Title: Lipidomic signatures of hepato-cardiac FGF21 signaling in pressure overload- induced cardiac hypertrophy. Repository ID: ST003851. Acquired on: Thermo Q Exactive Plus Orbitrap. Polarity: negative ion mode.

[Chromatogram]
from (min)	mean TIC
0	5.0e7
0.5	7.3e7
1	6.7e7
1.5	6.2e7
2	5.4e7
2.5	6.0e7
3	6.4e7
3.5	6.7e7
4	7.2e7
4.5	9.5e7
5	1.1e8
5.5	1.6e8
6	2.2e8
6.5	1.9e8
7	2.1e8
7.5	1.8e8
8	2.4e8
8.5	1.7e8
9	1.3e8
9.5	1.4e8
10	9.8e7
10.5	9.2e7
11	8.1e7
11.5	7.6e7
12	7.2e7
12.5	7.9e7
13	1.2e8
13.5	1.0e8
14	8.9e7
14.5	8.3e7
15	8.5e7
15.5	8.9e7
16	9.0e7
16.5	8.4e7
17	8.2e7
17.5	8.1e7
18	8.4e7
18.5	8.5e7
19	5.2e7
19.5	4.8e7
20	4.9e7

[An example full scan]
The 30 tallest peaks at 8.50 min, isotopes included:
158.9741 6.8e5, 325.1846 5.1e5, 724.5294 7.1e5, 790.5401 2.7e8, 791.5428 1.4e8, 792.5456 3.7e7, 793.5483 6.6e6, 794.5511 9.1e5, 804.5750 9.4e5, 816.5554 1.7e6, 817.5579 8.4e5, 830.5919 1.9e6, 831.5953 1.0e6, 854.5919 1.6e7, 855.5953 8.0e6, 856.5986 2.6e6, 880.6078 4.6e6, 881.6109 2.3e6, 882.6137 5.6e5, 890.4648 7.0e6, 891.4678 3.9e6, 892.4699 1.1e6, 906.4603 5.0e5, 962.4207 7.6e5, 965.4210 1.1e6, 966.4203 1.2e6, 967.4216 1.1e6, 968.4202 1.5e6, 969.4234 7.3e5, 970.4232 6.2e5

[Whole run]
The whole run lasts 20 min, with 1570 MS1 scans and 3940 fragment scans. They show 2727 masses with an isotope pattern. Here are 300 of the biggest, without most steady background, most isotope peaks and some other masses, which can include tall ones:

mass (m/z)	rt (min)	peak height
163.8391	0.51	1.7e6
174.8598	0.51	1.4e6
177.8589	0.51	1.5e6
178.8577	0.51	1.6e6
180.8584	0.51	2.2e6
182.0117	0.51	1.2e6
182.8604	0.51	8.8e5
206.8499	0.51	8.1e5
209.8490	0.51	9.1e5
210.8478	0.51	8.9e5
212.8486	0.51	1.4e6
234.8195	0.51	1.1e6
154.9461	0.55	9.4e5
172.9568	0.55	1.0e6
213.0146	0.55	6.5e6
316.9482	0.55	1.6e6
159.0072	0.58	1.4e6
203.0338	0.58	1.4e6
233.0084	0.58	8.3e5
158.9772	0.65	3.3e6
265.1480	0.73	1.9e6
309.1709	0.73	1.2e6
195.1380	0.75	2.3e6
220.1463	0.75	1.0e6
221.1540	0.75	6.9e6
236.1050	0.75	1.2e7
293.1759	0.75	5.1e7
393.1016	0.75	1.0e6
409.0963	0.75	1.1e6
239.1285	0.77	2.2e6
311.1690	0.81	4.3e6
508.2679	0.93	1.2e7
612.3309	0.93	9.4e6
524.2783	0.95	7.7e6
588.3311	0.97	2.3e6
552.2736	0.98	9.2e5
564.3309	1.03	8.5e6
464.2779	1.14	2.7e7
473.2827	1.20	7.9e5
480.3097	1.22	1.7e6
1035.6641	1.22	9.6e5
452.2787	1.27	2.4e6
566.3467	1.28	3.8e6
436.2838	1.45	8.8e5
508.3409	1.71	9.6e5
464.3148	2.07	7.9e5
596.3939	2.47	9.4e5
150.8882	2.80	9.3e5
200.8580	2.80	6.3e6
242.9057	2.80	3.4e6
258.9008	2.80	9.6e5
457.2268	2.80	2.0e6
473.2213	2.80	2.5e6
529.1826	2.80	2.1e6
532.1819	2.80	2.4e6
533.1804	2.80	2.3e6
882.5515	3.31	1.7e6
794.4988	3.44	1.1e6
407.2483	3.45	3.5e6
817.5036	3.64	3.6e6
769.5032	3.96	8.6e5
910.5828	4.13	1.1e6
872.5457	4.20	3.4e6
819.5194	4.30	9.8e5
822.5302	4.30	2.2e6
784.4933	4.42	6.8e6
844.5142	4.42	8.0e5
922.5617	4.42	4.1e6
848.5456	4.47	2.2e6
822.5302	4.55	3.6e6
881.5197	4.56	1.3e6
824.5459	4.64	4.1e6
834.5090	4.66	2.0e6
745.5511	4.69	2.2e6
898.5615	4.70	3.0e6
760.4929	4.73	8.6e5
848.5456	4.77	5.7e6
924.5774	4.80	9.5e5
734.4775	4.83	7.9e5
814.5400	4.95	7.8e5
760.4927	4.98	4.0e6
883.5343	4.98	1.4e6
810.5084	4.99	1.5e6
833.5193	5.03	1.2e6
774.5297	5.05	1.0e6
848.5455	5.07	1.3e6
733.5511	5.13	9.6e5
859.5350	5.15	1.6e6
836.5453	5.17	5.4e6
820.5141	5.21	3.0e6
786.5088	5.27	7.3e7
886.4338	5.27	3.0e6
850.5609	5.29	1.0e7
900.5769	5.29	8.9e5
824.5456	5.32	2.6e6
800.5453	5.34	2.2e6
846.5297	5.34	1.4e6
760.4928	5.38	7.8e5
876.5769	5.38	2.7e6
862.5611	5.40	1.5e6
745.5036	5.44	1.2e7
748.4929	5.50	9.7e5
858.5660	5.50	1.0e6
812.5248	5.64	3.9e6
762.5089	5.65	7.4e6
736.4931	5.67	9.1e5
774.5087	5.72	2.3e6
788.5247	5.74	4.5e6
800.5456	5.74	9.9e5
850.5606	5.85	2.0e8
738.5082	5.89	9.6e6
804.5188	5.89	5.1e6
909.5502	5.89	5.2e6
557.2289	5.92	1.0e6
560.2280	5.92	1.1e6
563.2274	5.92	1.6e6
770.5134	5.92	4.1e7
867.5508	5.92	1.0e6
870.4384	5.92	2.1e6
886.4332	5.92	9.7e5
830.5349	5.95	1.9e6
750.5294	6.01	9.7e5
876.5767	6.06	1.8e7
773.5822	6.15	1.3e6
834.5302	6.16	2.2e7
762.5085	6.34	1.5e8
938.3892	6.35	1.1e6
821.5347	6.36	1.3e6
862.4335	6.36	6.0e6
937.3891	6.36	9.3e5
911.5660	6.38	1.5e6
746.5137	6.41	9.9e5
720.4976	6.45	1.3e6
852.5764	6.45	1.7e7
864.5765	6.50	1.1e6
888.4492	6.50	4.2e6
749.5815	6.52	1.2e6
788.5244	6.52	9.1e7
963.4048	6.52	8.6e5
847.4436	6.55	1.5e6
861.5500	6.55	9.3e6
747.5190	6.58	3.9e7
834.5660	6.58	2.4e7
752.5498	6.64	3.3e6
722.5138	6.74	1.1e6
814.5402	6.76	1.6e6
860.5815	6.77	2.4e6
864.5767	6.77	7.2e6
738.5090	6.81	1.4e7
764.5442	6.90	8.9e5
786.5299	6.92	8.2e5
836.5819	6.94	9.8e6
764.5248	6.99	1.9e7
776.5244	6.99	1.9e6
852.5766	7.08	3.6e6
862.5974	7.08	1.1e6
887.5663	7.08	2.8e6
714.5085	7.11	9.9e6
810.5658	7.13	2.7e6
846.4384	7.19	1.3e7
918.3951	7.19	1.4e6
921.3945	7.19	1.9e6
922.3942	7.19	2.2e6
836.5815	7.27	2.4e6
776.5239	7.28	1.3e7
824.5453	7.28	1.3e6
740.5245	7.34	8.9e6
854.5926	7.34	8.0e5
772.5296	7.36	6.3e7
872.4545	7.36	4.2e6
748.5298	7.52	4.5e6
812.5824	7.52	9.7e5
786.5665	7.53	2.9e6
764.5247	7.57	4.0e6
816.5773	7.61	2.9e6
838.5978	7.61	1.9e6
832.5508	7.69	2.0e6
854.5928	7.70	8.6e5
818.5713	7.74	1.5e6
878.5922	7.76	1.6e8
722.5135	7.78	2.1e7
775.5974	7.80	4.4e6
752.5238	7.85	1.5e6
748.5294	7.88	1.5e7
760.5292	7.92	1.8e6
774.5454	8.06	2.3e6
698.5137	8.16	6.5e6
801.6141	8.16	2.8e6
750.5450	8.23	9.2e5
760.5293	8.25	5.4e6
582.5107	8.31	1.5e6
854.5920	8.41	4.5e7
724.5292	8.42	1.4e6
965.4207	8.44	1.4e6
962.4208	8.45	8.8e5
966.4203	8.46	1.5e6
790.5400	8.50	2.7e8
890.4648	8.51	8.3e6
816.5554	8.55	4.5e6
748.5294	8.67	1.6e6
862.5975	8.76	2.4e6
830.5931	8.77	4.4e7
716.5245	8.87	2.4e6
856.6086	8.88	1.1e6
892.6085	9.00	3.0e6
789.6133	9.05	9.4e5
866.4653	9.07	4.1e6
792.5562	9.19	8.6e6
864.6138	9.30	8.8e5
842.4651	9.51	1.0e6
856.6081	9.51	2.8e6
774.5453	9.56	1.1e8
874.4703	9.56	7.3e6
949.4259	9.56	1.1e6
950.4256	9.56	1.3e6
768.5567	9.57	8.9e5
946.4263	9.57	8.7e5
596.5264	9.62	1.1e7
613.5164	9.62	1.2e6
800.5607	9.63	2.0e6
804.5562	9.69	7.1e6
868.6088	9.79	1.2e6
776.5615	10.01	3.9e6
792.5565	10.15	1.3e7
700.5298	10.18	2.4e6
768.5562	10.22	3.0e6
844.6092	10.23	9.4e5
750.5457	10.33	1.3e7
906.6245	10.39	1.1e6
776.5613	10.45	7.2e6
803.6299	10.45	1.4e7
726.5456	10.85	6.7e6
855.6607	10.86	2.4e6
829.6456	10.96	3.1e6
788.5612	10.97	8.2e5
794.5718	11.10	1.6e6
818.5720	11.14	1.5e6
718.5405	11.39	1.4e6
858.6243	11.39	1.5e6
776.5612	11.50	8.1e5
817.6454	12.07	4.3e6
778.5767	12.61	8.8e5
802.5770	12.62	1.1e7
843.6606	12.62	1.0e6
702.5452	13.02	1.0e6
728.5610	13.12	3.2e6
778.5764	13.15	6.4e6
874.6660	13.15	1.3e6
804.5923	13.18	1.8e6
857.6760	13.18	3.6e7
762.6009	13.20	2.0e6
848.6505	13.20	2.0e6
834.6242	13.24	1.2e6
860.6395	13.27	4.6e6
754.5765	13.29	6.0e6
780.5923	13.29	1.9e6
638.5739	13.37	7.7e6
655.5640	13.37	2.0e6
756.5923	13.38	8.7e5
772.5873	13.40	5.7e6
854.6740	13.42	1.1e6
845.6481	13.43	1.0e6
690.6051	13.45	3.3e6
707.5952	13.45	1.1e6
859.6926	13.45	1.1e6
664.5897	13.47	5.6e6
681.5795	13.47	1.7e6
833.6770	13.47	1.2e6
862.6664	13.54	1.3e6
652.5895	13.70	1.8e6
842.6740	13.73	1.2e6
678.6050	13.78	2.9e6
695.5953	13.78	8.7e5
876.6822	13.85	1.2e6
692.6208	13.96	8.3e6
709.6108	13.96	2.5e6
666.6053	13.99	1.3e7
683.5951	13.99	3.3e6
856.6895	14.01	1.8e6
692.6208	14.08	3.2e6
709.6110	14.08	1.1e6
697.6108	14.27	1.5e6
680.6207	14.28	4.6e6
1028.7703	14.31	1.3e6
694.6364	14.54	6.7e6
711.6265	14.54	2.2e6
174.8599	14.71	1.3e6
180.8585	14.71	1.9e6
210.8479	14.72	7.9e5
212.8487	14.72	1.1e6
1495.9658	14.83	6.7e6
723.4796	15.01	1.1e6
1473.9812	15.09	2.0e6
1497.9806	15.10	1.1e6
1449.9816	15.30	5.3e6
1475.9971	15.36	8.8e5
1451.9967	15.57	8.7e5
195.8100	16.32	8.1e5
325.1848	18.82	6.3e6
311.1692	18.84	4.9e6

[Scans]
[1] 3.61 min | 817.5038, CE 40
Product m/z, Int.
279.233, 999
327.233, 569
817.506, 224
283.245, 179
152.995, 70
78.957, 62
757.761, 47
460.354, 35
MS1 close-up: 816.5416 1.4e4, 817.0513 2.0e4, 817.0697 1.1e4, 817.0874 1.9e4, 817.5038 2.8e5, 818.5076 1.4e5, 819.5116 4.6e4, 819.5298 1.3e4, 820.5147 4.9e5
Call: [M-H]- of PG 18:2_22:6, C46H75O10P (rule-based lipid annotation).
Fragment ions: m/z 279.233 C18H31O2-; m/z 327.233 C22H31O2-; m/z 817.506 C46H74O10P- precursor

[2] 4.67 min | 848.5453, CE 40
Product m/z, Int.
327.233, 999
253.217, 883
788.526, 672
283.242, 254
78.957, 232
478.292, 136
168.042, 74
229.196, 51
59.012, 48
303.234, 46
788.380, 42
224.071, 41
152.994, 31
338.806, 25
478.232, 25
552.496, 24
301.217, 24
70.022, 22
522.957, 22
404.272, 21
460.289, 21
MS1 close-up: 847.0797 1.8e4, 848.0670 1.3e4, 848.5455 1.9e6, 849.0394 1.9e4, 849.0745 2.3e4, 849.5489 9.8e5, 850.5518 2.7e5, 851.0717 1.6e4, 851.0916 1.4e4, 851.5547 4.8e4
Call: Fragments are those of a phosphatidylcholine. Mass fits PC 16:1_22:6, C46H78NO8P, as [M+HCOO]-. Chain lengths come from the fragments; sn-positions and double-bond positions are open.
Fragment ions: m/z 168.042 C4H11NO4P-; m/z 229.196 C17H25-; m/z 253.217 C16H29O2-; m/z 283.242 C21H31-; m/z 303.234 C20H31O2-; m/z 327.233 C22H31O2-

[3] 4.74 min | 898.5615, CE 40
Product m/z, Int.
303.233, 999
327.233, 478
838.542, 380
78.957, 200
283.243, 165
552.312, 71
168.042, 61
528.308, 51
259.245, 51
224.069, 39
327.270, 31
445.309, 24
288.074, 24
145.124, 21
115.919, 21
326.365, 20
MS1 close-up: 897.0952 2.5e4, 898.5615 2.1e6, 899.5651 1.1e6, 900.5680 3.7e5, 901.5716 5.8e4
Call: Lipid: PC 20:4_22:6 (C50H80NO8P, [M+HCOO]-). Chain lengths come from the fragments; sn-positions and double-bond positions are open.
Fragment ions: m/z 168.042 C4H11NO4P-; m/z 283.243 C21H31-; m/z 303.233 C20H31O2-; m/z 327.233 C22H31O2-; m/z 528.308 C27H47NO7P-

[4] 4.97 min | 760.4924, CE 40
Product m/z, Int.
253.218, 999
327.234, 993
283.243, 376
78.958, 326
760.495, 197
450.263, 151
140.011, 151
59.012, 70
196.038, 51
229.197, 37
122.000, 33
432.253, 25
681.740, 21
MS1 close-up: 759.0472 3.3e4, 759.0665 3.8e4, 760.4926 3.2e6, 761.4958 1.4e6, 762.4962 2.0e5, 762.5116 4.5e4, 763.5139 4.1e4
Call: Level 3: PE 16:1_22:6 | C43H72NO8P | [M-H]-.
Fragment ions: m/z 140.011 C6H4O4-•; m/z 196.038 C5H11NO5P-; m/z 253.218 C16H29O2-; m/z 283.243 C21H31-; m/z 327.234 C22H31O2-; m/z 760.495 C43H71NO8P- precursor

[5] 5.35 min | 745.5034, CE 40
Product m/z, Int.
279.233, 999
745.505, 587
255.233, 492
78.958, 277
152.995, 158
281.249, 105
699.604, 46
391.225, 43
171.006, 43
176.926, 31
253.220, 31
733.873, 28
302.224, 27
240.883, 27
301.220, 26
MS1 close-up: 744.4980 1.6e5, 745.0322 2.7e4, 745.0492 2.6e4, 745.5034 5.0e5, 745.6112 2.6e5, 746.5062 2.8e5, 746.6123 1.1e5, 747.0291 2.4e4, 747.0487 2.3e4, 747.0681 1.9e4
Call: Level 3: PG 16:0_18:2 | C40H75O10P | [M-H]-.
Fragment ions: m/z 152.995 C3H6O5P-; m/z 171.006 C3H8O6P-; m/z 255.233 C16H31O2-; m/z 279.233 C18H31O2-; m/z 281.249 C18H33O2-; m/z 391.225 C19H36O6P-; m/z 745.505 C40H74O10P- precursor

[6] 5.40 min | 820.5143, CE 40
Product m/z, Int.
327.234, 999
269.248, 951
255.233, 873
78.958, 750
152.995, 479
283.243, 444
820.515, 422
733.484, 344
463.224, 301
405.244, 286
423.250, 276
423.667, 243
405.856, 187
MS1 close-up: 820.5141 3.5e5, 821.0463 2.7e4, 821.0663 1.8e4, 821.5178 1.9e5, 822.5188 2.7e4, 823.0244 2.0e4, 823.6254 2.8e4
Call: Level 3: PS 17:0_22:6 | C45H76NO10P | [M-H]-.
Fragment ions: m/z 152.995 C3H6O5P-; m/z 255.233 C16H31O2-; m/z 269.248 C17H33O2-; m/z 283.243 C21H31-; m/z 327.234 C22H31O2-; m/z 405.244 C27H33O3-; m/z 423.250 C20H40O7P-; m/z 463.224 C25H36O6P-; m/z 820.515 C45H75NO10P- precursor

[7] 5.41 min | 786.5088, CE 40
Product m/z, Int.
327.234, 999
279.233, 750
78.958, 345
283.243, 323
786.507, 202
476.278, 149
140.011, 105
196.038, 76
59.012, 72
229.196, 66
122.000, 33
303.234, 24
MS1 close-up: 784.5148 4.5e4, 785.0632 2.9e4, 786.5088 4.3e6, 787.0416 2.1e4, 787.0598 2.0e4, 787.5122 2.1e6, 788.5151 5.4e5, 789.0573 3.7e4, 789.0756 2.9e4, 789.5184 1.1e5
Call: [M-H]- of PE 18:2_22:6, C45H74NO8P (rule-based lipid annotation).
Fragment ions: m/z 140.011 C6H4O4-•; m/z 196.038 C5H11NO5P-; m/z 229.196 C17H25-; m/z 279.233 C18H31O2-; m/z 283.243 C21H31-; m/z 327.234 C22H31O2-; m/z 476.278 C23H43NO7P-; m/z 786.507 C45H73NO8P- precursor

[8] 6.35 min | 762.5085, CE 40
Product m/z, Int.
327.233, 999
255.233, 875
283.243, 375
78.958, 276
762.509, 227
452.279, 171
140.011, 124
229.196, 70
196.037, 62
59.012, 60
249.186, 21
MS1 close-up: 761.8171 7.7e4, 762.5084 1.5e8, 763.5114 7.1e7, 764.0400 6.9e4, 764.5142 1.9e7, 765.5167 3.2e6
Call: phosphatidylethanolamine; PE 16:0_22:6; C43H74NO8P; [M-H]-.
Fragment ions: m/z 140.011 C6H4O4-•; m/z 196.037 C5H11NO5P-; m/z 229.196 C17H25-; m/z 255.233 C16H31O2-; m/z 283.243 C21H31-; m/z 327.233 C22H31O2-; m/z 452.279 C21H43NO7P-; m/z 762.509 C43H73NO8P- precursor

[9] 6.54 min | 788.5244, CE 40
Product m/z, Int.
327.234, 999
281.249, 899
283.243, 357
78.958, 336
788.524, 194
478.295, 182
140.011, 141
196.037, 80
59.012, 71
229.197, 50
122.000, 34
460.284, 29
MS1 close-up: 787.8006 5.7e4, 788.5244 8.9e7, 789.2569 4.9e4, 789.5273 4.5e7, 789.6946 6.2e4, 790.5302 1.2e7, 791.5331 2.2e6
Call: Fragments are those of a phosphatidylethanolamine. Mass fits PE 18:1_22:6, C45H76NO8P, as [M-H]-.
Fragment ions: m/z 140.011 C6H4O4-•; m/z 196.037 C5H11NO5P-; m/z 281.249 C18H33O2-; m/z 283.243 C21H31-; m/z 327.234 C22H31O2-; m/z 788.524 C45H75NO8P- precursor

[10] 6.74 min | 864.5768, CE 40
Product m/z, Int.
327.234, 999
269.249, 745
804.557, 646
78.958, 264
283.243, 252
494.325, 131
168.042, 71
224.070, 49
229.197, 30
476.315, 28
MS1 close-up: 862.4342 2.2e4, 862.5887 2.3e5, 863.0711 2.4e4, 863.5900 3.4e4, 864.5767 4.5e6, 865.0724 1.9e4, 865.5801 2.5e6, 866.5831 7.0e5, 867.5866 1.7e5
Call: PC 17:0_22:6, C47H82NO8P, [M+HCOO]-; phosphatidylcholine by its class-specific fragments. Double-bond positions are not determined.
Fragment ions: m/z 224.070 C7H15NO5P-; m/z 269.249 C17H33O2-; m/z 283.243 C21H31-; m/z 327.234 C22H31O2-; m/z 494.325 C24H49NO7P-

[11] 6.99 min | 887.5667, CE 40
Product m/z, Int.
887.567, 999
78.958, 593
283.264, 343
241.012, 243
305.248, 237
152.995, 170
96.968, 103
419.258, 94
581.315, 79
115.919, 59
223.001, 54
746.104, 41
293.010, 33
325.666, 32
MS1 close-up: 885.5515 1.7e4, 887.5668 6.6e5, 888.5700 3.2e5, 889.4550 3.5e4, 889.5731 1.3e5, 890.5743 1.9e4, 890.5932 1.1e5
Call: PI 18:0_20:3, C47H85O13P, [M-H]-; phosphatidylinositol by its class-specific fragments. Chain lengths come from the fragments; sn-positions and double-bond positions are open.
Fragment ions: m/z 152.995 C3H6O5P-; m/z 223.001 C6H8O7P-; m/z 241.012 C6H10O8P-; m/z 283.264 C18H35O2-; m/z 305.248 C20H33O2-; m/z 419.258 C21H40O6P-; m/z 887.567 C47H84O13P- precursor

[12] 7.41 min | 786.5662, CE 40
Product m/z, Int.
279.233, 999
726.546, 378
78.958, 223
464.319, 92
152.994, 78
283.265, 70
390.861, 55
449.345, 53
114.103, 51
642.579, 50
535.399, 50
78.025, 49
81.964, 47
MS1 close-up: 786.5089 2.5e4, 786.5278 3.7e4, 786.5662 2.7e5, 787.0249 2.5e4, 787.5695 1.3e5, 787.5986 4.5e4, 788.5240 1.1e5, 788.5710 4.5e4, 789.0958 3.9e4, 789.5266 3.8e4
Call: Lipid PC O-34:3 (C42H80NO7P, [M+HCOO]-); chains and positions are not fixed. Estimated probability 0.96.
Fragment ions: m/z 279.233 C18H31O2-; m/z 283.265 C18H35O2-; m/z 535.399 C32H55O6-; m/z 726.546 C41H77NO7P-

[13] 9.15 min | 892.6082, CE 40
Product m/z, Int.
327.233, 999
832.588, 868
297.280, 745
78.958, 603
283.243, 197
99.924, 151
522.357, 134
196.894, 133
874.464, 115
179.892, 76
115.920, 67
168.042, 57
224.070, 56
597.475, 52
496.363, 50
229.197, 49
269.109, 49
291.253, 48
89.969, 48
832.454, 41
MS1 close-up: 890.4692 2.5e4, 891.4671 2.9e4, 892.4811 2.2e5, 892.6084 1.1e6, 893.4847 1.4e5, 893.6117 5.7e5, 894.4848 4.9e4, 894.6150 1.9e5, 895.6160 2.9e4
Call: The fragments point to phosphatidylcholine: PC 19:0_22:6, C49H86NO8P, [M+HCOO]-. Double-bond positions are not determined.
Fragment ions: m/z 224.070 C7H15NO5P-; m/z 229.197 C17H25-; m/z 283.243 C21H31-; m/z 297.280 C19H37O2-; m/z 327.233 C22H31O2-; m/z 496.363 C28H50NO6-; m/z 522.357 C26H53NO7P-; m/z 832.588 C48H83NO8P-

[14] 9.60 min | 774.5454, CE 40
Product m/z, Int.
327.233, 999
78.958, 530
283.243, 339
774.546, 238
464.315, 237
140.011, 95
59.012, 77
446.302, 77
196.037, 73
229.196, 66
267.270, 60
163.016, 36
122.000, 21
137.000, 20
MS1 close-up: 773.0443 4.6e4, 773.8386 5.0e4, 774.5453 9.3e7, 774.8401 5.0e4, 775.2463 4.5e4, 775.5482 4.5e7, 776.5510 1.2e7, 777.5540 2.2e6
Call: Tentatively the lipid PE O-40:7 (C45H78NO7P, [M-H]-). Estimated probability 0.58.
Fragment ions: m/z 196.037 C5H11NO5P-; m/z 229.196 C17H25-; m/z 267.270 C18H35O-; m/z 283.243 C21H31-; m/z 327.233 C22H31O2-; m/z 464.315 C23H47NO6P-; m/z 774.546 C45H77NO7P- precursor

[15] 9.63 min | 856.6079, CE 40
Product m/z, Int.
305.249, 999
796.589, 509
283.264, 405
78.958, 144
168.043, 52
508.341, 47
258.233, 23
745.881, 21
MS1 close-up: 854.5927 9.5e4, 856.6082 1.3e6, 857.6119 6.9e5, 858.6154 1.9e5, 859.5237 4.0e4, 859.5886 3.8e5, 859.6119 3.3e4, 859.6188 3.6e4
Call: Level 3: PC 18:0_20:3 | C46H86NO8P | [M+HCOO]-.
Fragment ions: m/z 168.043 C4H11NO4P-; m/z 283.264 C18H35O2-; m/z 305.249 C20H33O2-; m/z 508.341 C25H51NO7P-

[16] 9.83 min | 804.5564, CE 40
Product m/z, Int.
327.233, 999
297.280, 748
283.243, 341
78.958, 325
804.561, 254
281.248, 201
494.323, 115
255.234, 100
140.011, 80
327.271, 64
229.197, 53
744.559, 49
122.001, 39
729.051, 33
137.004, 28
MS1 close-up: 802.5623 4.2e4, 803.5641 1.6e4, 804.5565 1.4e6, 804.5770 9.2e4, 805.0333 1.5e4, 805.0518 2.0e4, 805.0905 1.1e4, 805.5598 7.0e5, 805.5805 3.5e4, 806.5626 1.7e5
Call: Lipid: PE 19:0_22:6 (C46H80NO8P, [M-H]-). Double-bond positions are not determined.
Fragment ions: m/z 229.197 C17H25-; m/z 255.234 C16H31O2-; m/z 281.248 C18H33O2-; m/z 283.243 C21H31-; m/z 297.280 C19H37O2-; m/z 327.233 C22H31O2-; m/z 804.561 C46H79NO8P- precursor

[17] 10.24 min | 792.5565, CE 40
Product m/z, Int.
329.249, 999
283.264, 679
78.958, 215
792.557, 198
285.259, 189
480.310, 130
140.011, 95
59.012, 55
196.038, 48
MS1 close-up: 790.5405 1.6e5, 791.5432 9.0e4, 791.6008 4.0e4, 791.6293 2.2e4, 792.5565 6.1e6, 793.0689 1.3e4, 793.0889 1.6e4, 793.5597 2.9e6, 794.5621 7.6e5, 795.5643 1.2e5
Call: phosphatidylethanolamine; PE 18:0_22:5; C45H80NO8P; [M-H]-.
Fragment ions: m/z 196.038 C5H11NO5P-; m/z 283.264 C18H35O2-; m/z 285.259 C21H33-; m/z 329.249 C22H33O2-; m/z 480.310 C23H47NO7P-; m/z 792.557 C45H79NO8P- precursor

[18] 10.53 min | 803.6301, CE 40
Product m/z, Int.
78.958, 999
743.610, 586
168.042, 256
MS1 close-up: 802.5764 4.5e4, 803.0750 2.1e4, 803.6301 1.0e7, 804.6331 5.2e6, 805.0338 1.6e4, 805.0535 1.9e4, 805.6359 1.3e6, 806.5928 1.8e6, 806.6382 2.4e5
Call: Lipid: SM 38:1;O2 (C43H87N2O6P, [M+HCOO]-). Sum composition; the individual chains are not resolved.
Fragment ions: m/z 168.042 C4H11NO4P-

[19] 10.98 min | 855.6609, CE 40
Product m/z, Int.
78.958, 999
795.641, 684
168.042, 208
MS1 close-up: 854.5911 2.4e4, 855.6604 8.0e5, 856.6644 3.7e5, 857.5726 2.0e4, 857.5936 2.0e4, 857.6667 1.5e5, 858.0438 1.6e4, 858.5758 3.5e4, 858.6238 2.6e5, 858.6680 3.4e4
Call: SM 42:3;O2, C47H91N2O6P, [M+HCOO]-; sphingomyelin by its class-specific fragments.
Fragment ions: m/z 168.042 C4H11NO4P-

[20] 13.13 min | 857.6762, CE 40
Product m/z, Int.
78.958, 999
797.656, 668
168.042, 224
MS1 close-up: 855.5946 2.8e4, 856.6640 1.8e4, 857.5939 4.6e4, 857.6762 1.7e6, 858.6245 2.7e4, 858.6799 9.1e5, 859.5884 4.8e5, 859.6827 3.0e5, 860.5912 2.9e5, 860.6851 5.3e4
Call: [M+HCOO]- of SM 42:2;O2, C47H93N2O6P (rule-based lipid annotation).
Fragment ions: m/z 168.042 C4H11NO4P-; m/z 797.656 C46H90N2O6P-

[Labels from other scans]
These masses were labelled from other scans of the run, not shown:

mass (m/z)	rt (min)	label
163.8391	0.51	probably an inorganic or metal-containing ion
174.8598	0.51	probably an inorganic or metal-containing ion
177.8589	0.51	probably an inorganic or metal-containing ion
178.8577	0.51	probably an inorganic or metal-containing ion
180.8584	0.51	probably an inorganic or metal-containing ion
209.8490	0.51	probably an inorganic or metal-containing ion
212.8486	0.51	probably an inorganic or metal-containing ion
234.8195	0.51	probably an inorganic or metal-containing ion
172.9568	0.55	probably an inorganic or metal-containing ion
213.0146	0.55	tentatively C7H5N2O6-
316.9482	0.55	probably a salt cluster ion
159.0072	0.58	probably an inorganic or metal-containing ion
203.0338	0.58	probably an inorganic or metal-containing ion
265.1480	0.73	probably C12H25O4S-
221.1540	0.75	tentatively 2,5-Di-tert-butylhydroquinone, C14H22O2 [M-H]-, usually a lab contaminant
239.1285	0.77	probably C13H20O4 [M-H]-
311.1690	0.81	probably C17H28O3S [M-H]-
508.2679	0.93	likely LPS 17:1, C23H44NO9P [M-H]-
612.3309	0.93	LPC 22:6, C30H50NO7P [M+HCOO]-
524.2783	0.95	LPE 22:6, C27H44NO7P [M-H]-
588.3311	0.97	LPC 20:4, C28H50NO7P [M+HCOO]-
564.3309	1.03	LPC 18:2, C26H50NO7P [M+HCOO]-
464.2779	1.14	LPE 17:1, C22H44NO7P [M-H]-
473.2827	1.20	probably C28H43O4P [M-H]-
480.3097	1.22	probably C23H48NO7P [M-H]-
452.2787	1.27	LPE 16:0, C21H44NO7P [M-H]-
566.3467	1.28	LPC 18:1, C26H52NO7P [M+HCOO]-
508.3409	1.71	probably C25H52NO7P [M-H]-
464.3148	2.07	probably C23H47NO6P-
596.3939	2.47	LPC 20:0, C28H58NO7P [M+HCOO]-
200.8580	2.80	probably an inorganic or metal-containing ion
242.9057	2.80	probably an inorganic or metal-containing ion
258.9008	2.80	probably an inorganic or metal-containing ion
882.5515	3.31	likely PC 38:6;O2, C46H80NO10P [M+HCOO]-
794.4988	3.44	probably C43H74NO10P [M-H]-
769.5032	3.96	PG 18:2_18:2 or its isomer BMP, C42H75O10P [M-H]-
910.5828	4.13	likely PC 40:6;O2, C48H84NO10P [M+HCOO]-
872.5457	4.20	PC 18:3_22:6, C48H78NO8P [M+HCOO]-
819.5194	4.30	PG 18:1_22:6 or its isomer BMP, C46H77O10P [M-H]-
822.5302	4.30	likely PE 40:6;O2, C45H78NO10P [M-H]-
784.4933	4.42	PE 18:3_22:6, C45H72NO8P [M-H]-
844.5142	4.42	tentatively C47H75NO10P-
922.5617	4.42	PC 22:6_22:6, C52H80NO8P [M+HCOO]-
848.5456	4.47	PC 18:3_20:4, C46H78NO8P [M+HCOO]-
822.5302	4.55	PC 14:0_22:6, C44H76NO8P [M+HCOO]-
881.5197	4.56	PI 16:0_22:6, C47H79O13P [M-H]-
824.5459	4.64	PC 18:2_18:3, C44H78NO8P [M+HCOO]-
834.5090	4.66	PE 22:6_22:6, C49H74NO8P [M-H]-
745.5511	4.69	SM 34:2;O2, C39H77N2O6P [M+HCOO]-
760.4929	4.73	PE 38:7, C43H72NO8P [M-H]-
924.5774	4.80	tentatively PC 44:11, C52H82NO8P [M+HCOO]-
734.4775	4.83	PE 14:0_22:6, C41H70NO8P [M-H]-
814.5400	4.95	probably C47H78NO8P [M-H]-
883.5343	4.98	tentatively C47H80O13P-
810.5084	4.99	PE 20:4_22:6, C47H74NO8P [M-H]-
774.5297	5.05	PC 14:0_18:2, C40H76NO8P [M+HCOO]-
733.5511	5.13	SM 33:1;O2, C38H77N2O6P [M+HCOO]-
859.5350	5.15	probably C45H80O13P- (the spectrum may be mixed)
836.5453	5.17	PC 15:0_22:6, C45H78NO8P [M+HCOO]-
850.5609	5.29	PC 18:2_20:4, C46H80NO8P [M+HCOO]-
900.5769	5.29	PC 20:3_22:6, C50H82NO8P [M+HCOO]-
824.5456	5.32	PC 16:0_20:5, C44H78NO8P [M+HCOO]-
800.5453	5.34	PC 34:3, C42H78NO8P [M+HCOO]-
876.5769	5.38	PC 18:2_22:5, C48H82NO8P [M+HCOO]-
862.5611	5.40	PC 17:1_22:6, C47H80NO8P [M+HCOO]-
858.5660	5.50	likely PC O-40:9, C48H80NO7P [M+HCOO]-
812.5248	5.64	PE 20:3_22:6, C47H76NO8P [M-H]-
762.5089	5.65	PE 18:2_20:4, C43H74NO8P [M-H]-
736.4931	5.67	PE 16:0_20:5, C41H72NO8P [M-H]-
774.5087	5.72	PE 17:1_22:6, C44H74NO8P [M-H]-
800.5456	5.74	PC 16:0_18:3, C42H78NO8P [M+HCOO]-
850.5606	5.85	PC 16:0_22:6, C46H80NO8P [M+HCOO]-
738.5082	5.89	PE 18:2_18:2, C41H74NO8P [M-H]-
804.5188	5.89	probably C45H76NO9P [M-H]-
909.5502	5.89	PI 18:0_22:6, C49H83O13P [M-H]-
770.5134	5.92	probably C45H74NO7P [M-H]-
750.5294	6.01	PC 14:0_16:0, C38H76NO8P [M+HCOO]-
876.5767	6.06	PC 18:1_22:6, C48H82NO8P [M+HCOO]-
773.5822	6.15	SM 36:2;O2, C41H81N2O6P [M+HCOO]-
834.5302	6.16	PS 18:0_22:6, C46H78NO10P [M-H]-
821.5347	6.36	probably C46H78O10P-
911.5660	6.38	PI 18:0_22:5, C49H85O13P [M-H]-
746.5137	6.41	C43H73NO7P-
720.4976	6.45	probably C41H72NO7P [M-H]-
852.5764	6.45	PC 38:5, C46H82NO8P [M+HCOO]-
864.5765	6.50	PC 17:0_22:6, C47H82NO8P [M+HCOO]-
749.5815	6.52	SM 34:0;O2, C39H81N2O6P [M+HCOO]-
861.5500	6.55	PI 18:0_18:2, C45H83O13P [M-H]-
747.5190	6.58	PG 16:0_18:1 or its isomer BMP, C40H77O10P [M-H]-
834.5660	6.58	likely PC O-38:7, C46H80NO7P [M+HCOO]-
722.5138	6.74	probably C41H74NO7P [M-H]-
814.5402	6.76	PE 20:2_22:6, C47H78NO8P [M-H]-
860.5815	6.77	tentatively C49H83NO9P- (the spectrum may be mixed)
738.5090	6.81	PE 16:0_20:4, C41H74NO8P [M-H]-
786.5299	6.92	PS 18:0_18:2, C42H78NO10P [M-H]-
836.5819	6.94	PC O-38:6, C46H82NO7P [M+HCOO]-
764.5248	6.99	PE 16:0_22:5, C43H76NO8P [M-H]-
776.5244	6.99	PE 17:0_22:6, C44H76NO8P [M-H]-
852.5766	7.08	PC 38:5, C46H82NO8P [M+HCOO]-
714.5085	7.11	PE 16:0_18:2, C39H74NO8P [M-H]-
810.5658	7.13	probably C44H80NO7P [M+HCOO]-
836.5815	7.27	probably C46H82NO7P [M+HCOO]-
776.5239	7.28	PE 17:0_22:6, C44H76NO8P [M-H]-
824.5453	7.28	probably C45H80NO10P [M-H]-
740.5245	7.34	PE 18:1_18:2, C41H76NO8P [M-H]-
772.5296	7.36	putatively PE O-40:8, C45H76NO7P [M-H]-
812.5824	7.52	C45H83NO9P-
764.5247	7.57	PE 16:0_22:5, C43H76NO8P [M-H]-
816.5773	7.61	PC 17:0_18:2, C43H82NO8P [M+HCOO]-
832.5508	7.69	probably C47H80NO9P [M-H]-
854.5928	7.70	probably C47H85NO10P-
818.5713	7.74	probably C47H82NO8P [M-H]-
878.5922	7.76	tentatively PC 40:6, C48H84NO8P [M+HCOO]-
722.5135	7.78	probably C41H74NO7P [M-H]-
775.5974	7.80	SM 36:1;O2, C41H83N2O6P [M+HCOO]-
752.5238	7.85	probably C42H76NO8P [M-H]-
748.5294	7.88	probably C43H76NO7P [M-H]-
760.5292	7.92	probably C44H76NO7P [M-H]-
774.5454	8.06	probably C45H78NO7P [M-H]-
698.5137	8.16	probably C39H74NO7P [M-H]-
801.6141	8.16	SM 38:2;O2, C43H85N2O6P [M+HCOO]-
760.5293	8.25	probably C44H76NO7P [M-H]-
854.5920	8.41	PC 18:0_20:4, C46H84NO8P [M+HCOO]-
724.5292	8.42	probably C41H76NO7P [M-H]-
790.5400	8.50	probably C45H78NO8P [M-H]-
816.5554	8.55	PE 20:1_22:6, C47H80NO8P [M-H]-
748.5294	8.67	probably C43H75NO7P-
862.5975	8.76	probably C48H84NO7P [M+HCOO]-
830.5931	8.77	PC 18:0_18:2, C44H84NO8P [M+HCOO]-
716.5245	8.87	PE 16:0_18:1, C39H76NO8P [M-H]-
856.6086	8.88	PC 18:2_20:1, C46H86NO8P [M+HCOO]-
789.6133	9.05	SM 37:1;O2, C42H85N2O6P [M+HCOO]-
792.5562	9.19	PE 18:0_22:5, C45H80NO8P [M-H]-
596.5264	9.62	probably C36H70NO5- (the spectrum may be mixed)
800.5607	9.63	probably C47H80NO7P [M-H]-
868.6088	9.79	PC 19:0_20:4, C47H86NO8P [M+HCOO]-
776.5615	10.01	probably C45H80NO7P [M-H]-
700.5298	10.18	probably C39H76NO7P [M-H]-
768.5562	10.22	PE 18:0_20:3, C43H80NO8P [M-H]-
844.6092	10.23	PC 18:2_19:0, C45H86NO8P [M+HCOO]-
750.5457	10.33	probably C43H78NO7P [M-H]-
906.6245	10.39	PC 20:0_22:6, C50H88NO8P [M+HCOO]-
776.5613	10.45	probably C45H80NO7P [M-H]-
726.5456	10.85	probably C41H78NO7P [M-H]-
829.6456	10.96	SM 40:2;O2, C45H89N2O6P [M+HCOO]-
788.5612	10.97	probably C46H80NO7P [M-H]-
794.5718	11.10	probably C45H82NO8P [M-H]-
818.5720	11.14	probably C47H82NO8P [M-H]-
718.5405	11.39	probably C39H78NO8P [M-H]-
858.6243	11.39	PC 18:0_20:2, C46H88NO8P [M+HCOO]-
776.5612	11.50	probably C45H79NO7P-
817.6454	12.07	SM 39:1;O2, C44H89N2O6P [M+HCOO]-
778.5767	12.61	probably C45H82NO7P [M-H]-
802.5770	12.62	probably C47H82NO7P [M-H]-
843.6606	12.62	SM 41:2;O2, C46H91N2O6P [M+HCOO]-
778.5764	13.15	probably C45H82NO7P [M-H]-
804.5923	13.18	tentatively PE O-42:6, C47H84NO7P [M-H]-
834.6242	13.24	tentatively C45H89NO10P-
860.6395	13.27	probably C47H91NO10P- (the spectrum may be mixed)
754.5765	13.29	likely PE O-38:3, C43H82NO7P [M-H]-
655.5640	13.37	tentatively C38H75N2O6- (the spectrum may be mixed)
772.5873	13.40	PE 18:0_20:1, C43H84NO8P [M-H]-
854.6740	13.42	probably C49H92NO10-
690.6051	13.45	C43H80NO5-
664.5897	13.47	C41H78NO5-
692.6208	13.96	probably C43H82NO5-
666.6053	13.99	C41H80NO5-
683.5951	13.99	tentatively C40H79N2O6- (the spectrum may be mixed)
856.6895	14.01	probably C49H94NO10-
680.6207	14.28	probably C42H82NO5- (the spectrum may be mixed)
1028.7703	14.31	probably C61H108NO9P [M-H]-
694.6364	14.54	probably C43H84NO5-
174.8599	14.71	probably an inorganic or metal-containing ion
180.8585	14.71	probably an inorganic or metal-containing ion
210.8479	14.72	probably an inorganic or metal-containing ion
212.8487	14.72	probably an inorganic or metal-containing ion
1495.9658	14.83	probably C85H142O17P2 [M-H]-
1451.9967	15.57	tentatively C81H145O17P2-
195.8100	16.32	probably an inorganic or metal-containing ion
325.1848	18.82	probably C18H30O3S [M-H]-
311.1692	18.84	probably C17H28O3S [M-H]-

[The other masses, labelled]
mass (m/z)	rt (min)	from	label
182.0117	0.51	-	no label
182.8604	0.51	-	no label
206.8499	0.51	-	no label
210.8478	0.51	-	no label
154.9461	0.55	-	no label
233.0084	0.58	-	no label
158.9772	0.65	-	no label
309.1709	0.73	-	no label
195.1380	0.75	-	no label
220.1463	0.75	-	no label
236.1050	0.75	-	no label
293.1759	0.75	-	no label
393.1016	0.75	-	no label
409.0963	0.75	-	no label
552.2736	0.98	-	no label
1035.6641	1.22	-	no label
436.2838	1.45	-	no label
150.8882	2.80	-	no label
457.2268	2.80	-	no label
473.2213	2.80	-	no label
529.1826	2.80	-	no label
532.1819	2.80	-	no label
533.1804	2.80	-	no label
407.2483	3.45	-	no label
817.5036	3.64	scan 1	PG 18:2_22:6 or its isomer BMP, C46H75O10P [M-H]-
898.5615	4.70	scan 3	PC 20:4_22:6, C50H80NO8P [M+HCOO]-
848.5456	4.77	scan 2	PC 16:1_22:6, C46H78NO8P [M+HCOO]-
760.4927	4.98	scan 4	PE 16:1_22:6, C43H72NO8P [M-H]-
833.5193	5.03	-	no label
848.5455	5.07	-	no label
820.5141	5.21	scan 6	PS 17:0_22:6, C45H76NO10P [M-H]-
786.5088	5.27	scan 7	PE 18:2_22:6, C45H74NO8P [M-H]-
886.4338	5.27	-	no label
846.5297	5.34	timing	probably [M-H+HCOONa]- of the molecule that gives 824.5456 (PC 16:0_20:5)
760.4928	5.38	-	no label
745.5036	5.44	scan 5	PG 16:0_18:2 or its isomer BMP, C40H75O10P [M-H]-
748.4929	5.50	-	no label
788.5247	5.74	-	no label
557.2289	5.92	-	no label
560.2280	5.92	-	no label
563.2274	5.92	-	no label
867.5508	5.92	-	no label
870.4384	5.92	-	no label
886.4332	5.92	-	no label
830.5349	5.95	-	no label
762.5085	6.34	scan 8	PE 16:0_22:6, C43H74NO8P [M-H]-
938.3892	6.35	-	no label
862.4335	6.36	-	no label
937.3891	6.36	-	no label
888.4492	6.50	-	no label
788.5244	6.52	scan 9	PE 18:1_22:6, C45H76NO8P [M-H]-
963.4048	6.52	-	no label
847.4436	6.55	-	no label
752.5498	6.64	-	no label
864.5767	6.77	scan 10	PC 17:0_22:6, C47H82NO8P [M+HCOO]-
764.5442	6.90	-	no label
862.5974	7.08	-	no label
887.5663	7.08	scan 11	PI 18:0_20:3, C47H85O13P [M-H]-
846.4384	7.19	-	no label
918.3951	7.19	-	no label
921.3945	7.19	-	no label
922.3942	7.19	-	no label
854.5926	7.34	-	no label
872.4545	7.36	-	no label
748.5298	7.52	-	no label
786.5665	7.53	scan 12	PC O-34:3, C42H80NO7P [M+HCOO]-
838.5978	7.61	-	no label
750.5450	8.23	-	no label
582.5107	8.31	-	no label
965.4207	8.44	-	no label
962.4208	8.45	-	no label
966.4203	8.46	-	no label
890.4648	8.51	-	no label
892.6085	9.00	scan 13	PC 19:0_22:6, C49H86NO8P [M+HCOO]-
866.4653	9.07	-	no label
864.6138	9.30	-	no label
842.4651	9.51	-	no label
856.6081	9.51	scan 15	PC 18:0_20:3, C46H86NO8P [M+HCOO]-
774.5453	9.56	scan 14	tentatively PE O-40:7, C45H78NO7P [M-H]-
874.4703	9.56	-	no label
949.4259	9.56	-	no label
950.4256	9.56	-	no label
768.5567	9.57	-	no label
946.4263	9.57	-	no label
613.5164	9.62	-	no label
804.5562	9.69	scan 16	PE 19:0_22:6, C46H80NO8P [M-H]-
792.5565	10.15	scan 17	PE 18:0_22:5, C45H80NO8P [M-H]-
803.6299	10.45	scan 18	SM 38:1;O2, C43H87N2O6P [M+HCOO]-
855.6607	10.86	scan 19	SM 42:3;O2, C47H91N2O6P [M+HCOO]-
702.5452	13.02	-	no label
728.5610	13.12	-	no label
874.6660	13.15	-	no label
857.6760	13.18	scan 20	SM 42:2;O2, C47H93N2O6P [M+HCOO]-
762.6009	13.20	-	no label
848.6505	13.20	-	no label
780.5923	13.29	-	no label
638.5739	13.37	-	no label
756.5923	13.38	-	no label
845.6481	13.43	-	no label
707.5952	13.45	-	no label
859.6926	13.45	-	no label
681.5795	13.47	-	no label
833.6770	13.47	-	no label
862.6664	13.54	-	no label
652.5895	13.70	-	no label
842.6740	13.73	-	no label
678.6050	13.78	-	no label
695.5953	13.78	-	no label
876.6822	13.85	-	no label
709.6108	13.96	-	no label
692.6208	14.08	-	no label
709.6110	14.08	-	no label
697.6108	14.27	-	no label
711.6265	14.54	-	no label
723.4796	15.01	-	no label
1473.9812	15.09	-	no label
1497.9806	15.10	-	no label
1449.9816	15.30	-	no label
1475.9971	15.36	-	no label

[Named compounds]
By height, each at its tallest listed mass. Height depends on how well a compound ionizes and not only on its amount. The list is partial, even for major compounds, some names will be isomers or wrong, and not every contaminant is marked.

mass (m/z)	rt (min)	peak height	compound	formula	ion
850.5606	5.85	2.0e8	PC 16:0_22:6	C46H80NO8P	[M+HCOO]-
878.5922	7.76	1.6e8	tentatively PC 40:6	C48H84NO8P	[M+HCOO]-
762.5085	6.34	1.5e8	PE 16:0_22:6	C43H74NO8P	[M-H]-
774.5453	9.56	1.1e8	tentatively PE O-40:7	C45H78NO7P	[M-H]-
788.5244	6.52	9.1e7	PE 18:1_22:6	C45H76NO8P	[M-H]-
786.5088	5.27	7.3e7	PE 18:2_22:6	C45H74NO8P	[M-H]-
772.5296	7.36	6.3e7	putatively PE O-40:8	C45H76NO7P	[M-H]-
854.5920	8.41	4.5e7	PC 18:0_20:4	C46H84NO8P	[M+HCOO]-
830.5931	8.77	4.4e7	PC 18:0_18:2	C44H84NO8P	[M+HCOO]-
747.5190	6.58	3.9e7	PG 16:0_18:1 or its isomer BMP	C40H77O10P	[M-H]-
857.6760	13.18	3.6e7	SM 42:2;O2	C47H93N2O6P	[M+HCOO]-
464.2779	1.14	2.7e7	LPE 17:1	C22H44NO7P	[M-H]-
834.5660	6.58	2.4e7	likely PC O-38:7	C46H80NO7P	[M+HCOO]-
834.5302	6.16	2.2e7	PS 18:0_22:6	C46H78NO10P	[M-H]-
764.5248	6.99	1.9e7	PE 16:0_22:5	C43H76NO8P	[M-H]-
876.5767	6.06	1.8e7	PC 18:1_22:6	C48H82NO8P	[M+HCOO]-
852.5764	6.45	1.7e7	PC 38:5	C46H82NO8P	[M+HCOO]-
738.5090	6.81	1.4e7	PE 16:0_20:4	C41H74NO8P	[M-H]-
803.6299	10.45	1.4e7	SM 38:1;O2	C43H87N2O6P	[M+HCOO]-
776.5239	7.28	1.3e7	PE 17:0_22:6	C44H76NO8P	[M-H]-
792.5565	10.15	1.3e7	PE 18:0_22:5	C45H80NO8P	[M-H]-
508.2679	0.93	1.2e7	likely LPS 17:1	C23H44NO9P	[M-H]-
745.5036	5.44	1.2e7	PG 16:0_18:2 or its isomer BMP	C40H75O10P	[M-H]-
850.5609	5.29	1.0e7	PC 18:2_20:4	C46H80NO8P	[M+HCOO]-
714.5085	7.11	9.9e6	PE 16:0_18:2	C39H74NO8P	[M-H]-
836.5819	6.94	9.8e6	PC O-38:6	C46H82NO7P	[M+HCOO]-
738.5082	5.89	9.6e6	PE 18:2_18:2	C41H74NO8P	[M-H]-
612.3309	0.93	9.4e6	LPC 22:6	C30H50NO7P	[M+HCOO]-
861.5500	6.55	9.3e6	PI 18:0_18:2	C45H83O13P	[M-H]-
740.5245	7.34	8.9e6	PE 18:1_18:2	C41H76NO8P	[M-H]-
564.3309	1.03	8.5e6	LPC 18:2	C26H50NO7P	[M+HCOO]-
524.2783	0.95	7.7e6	LPE 22:6	C27H44NO7P	[M-H]-
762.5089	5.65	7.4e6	PE 18:2_20:4	C43H74NO8P	[M-H]-
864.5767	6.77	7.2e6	PC 17:0_22:6	C47H82NO8P	[M+HCOO]-
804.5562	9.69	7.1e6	PE 19:0_22:6	C46H80NO8P	[M-H]-
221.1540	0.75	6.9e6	tentatively 2,5-Di-tert-butylhydroquinone, usually a lab contaminant	C14H22O2	[M-H]-
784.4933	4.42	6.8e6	PE 18:3_22:6	C45H72NO8P	[M-H]-
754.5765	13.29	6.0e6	likely PE O-38:3	C43H82NO7P	[M-H]-
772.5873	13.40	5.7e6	PE 18:0_20:1	C43H84NO8P	[M-H]-
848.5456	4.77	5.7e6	PC 16:1_22:6	C46H78NO8P	[M+HCOO]-
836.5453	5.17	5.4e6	PC 15:0_22:6	C45H78NO8P	[M+HCOO]-
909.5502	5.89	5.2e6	PI 18:0_22:6	C49H83O13P	[M-H]-
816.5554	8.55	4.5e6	PE 20:1_22:6	C47H80NO8P	[M-H]-
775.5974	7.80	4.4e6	SM 36:1;O2	C41H83N2O6P	[M+HCOO]-
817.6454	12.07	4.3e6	SM 39:1;O2	C44H89N2O6P	[M+HCOO]-
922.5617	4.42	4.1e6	PC 22:6_22:6	C52H80NO8P	[M+HCOO]-
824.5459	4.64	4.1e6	PC 18:2_18:3	C44H78NO8P	[M+HCOO]-
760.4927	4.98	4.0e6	PE 16:1_22:6	C43H72NO8P	[M-H]-
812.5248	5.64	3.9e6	PE 20:3_22:6	C47H76NO8P	[M-H]-
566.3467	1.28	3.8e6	LPC 18:1	C26H52NO7P	[M+HCOO]-
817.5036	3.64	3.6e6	PG 18:2_22:6 or its isomer BMP	C46H75O10P	[M-H]-
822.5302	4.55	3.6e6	PC 14:0_22:6	C44H76NO8P	[M+HCOO]-
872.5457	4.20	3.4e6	PC 18:3_22:6	C48H78NO8P	[M+HCOO]-
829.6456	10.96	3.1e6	SM 40:2;O2	C45H89N2O6P	[M+HCOO]-
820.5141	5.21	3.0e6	PS 17:0_22:6	C45H76NO10P	[M-H]-
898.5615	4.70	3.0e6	PC 20:4_22:6	C50H80NO8P	[M+HCOO]-
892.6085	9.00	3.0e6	PC 19:0_22:6	C49H86NO8P	[M+HCOO]-
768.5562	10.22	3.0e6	PE 18:0_20:3	C43H80NO8P	[M-H]-
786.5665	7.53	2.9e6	PC O-34:3	C42H80NO7P	[M+HCOO]-
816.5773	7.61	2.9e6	PC 17:0_18:2	C43H82NO8P	[M+HCOO]-
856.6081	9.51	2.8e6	PC 18:0_20:3	C46H86NO8P	[M+HCOO]-
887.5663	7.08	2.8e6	PI 18:0_20:3	C47H85O13P	[M-H]-
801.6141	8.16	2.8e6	SM 38:2;O2	C43H85N2O6P	[M+HCOO]-
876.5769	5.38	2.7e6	PC 18:2_22:5	C48H82NO8P	[M+HCOO]-
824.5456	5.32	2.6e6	PC 16:0_20:5	C44H78NO8P	[M+HCOO]-
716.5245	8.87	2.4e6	PE 16:0_18:1	C39H76NO8P	[M-H]-
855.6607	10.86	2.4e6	SM 42:3;O2	C47H91N2O6P	[M+HCOO]-
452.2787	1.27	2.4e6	LPE 16:0	C21H44NO7P	[M-H]-
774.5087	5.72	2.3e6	PE 17:1_22:6	C44H74NO8P	[M-H]-
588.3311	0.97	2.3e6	LPC 20:4	C28H50NO7P	[M+HCOO]-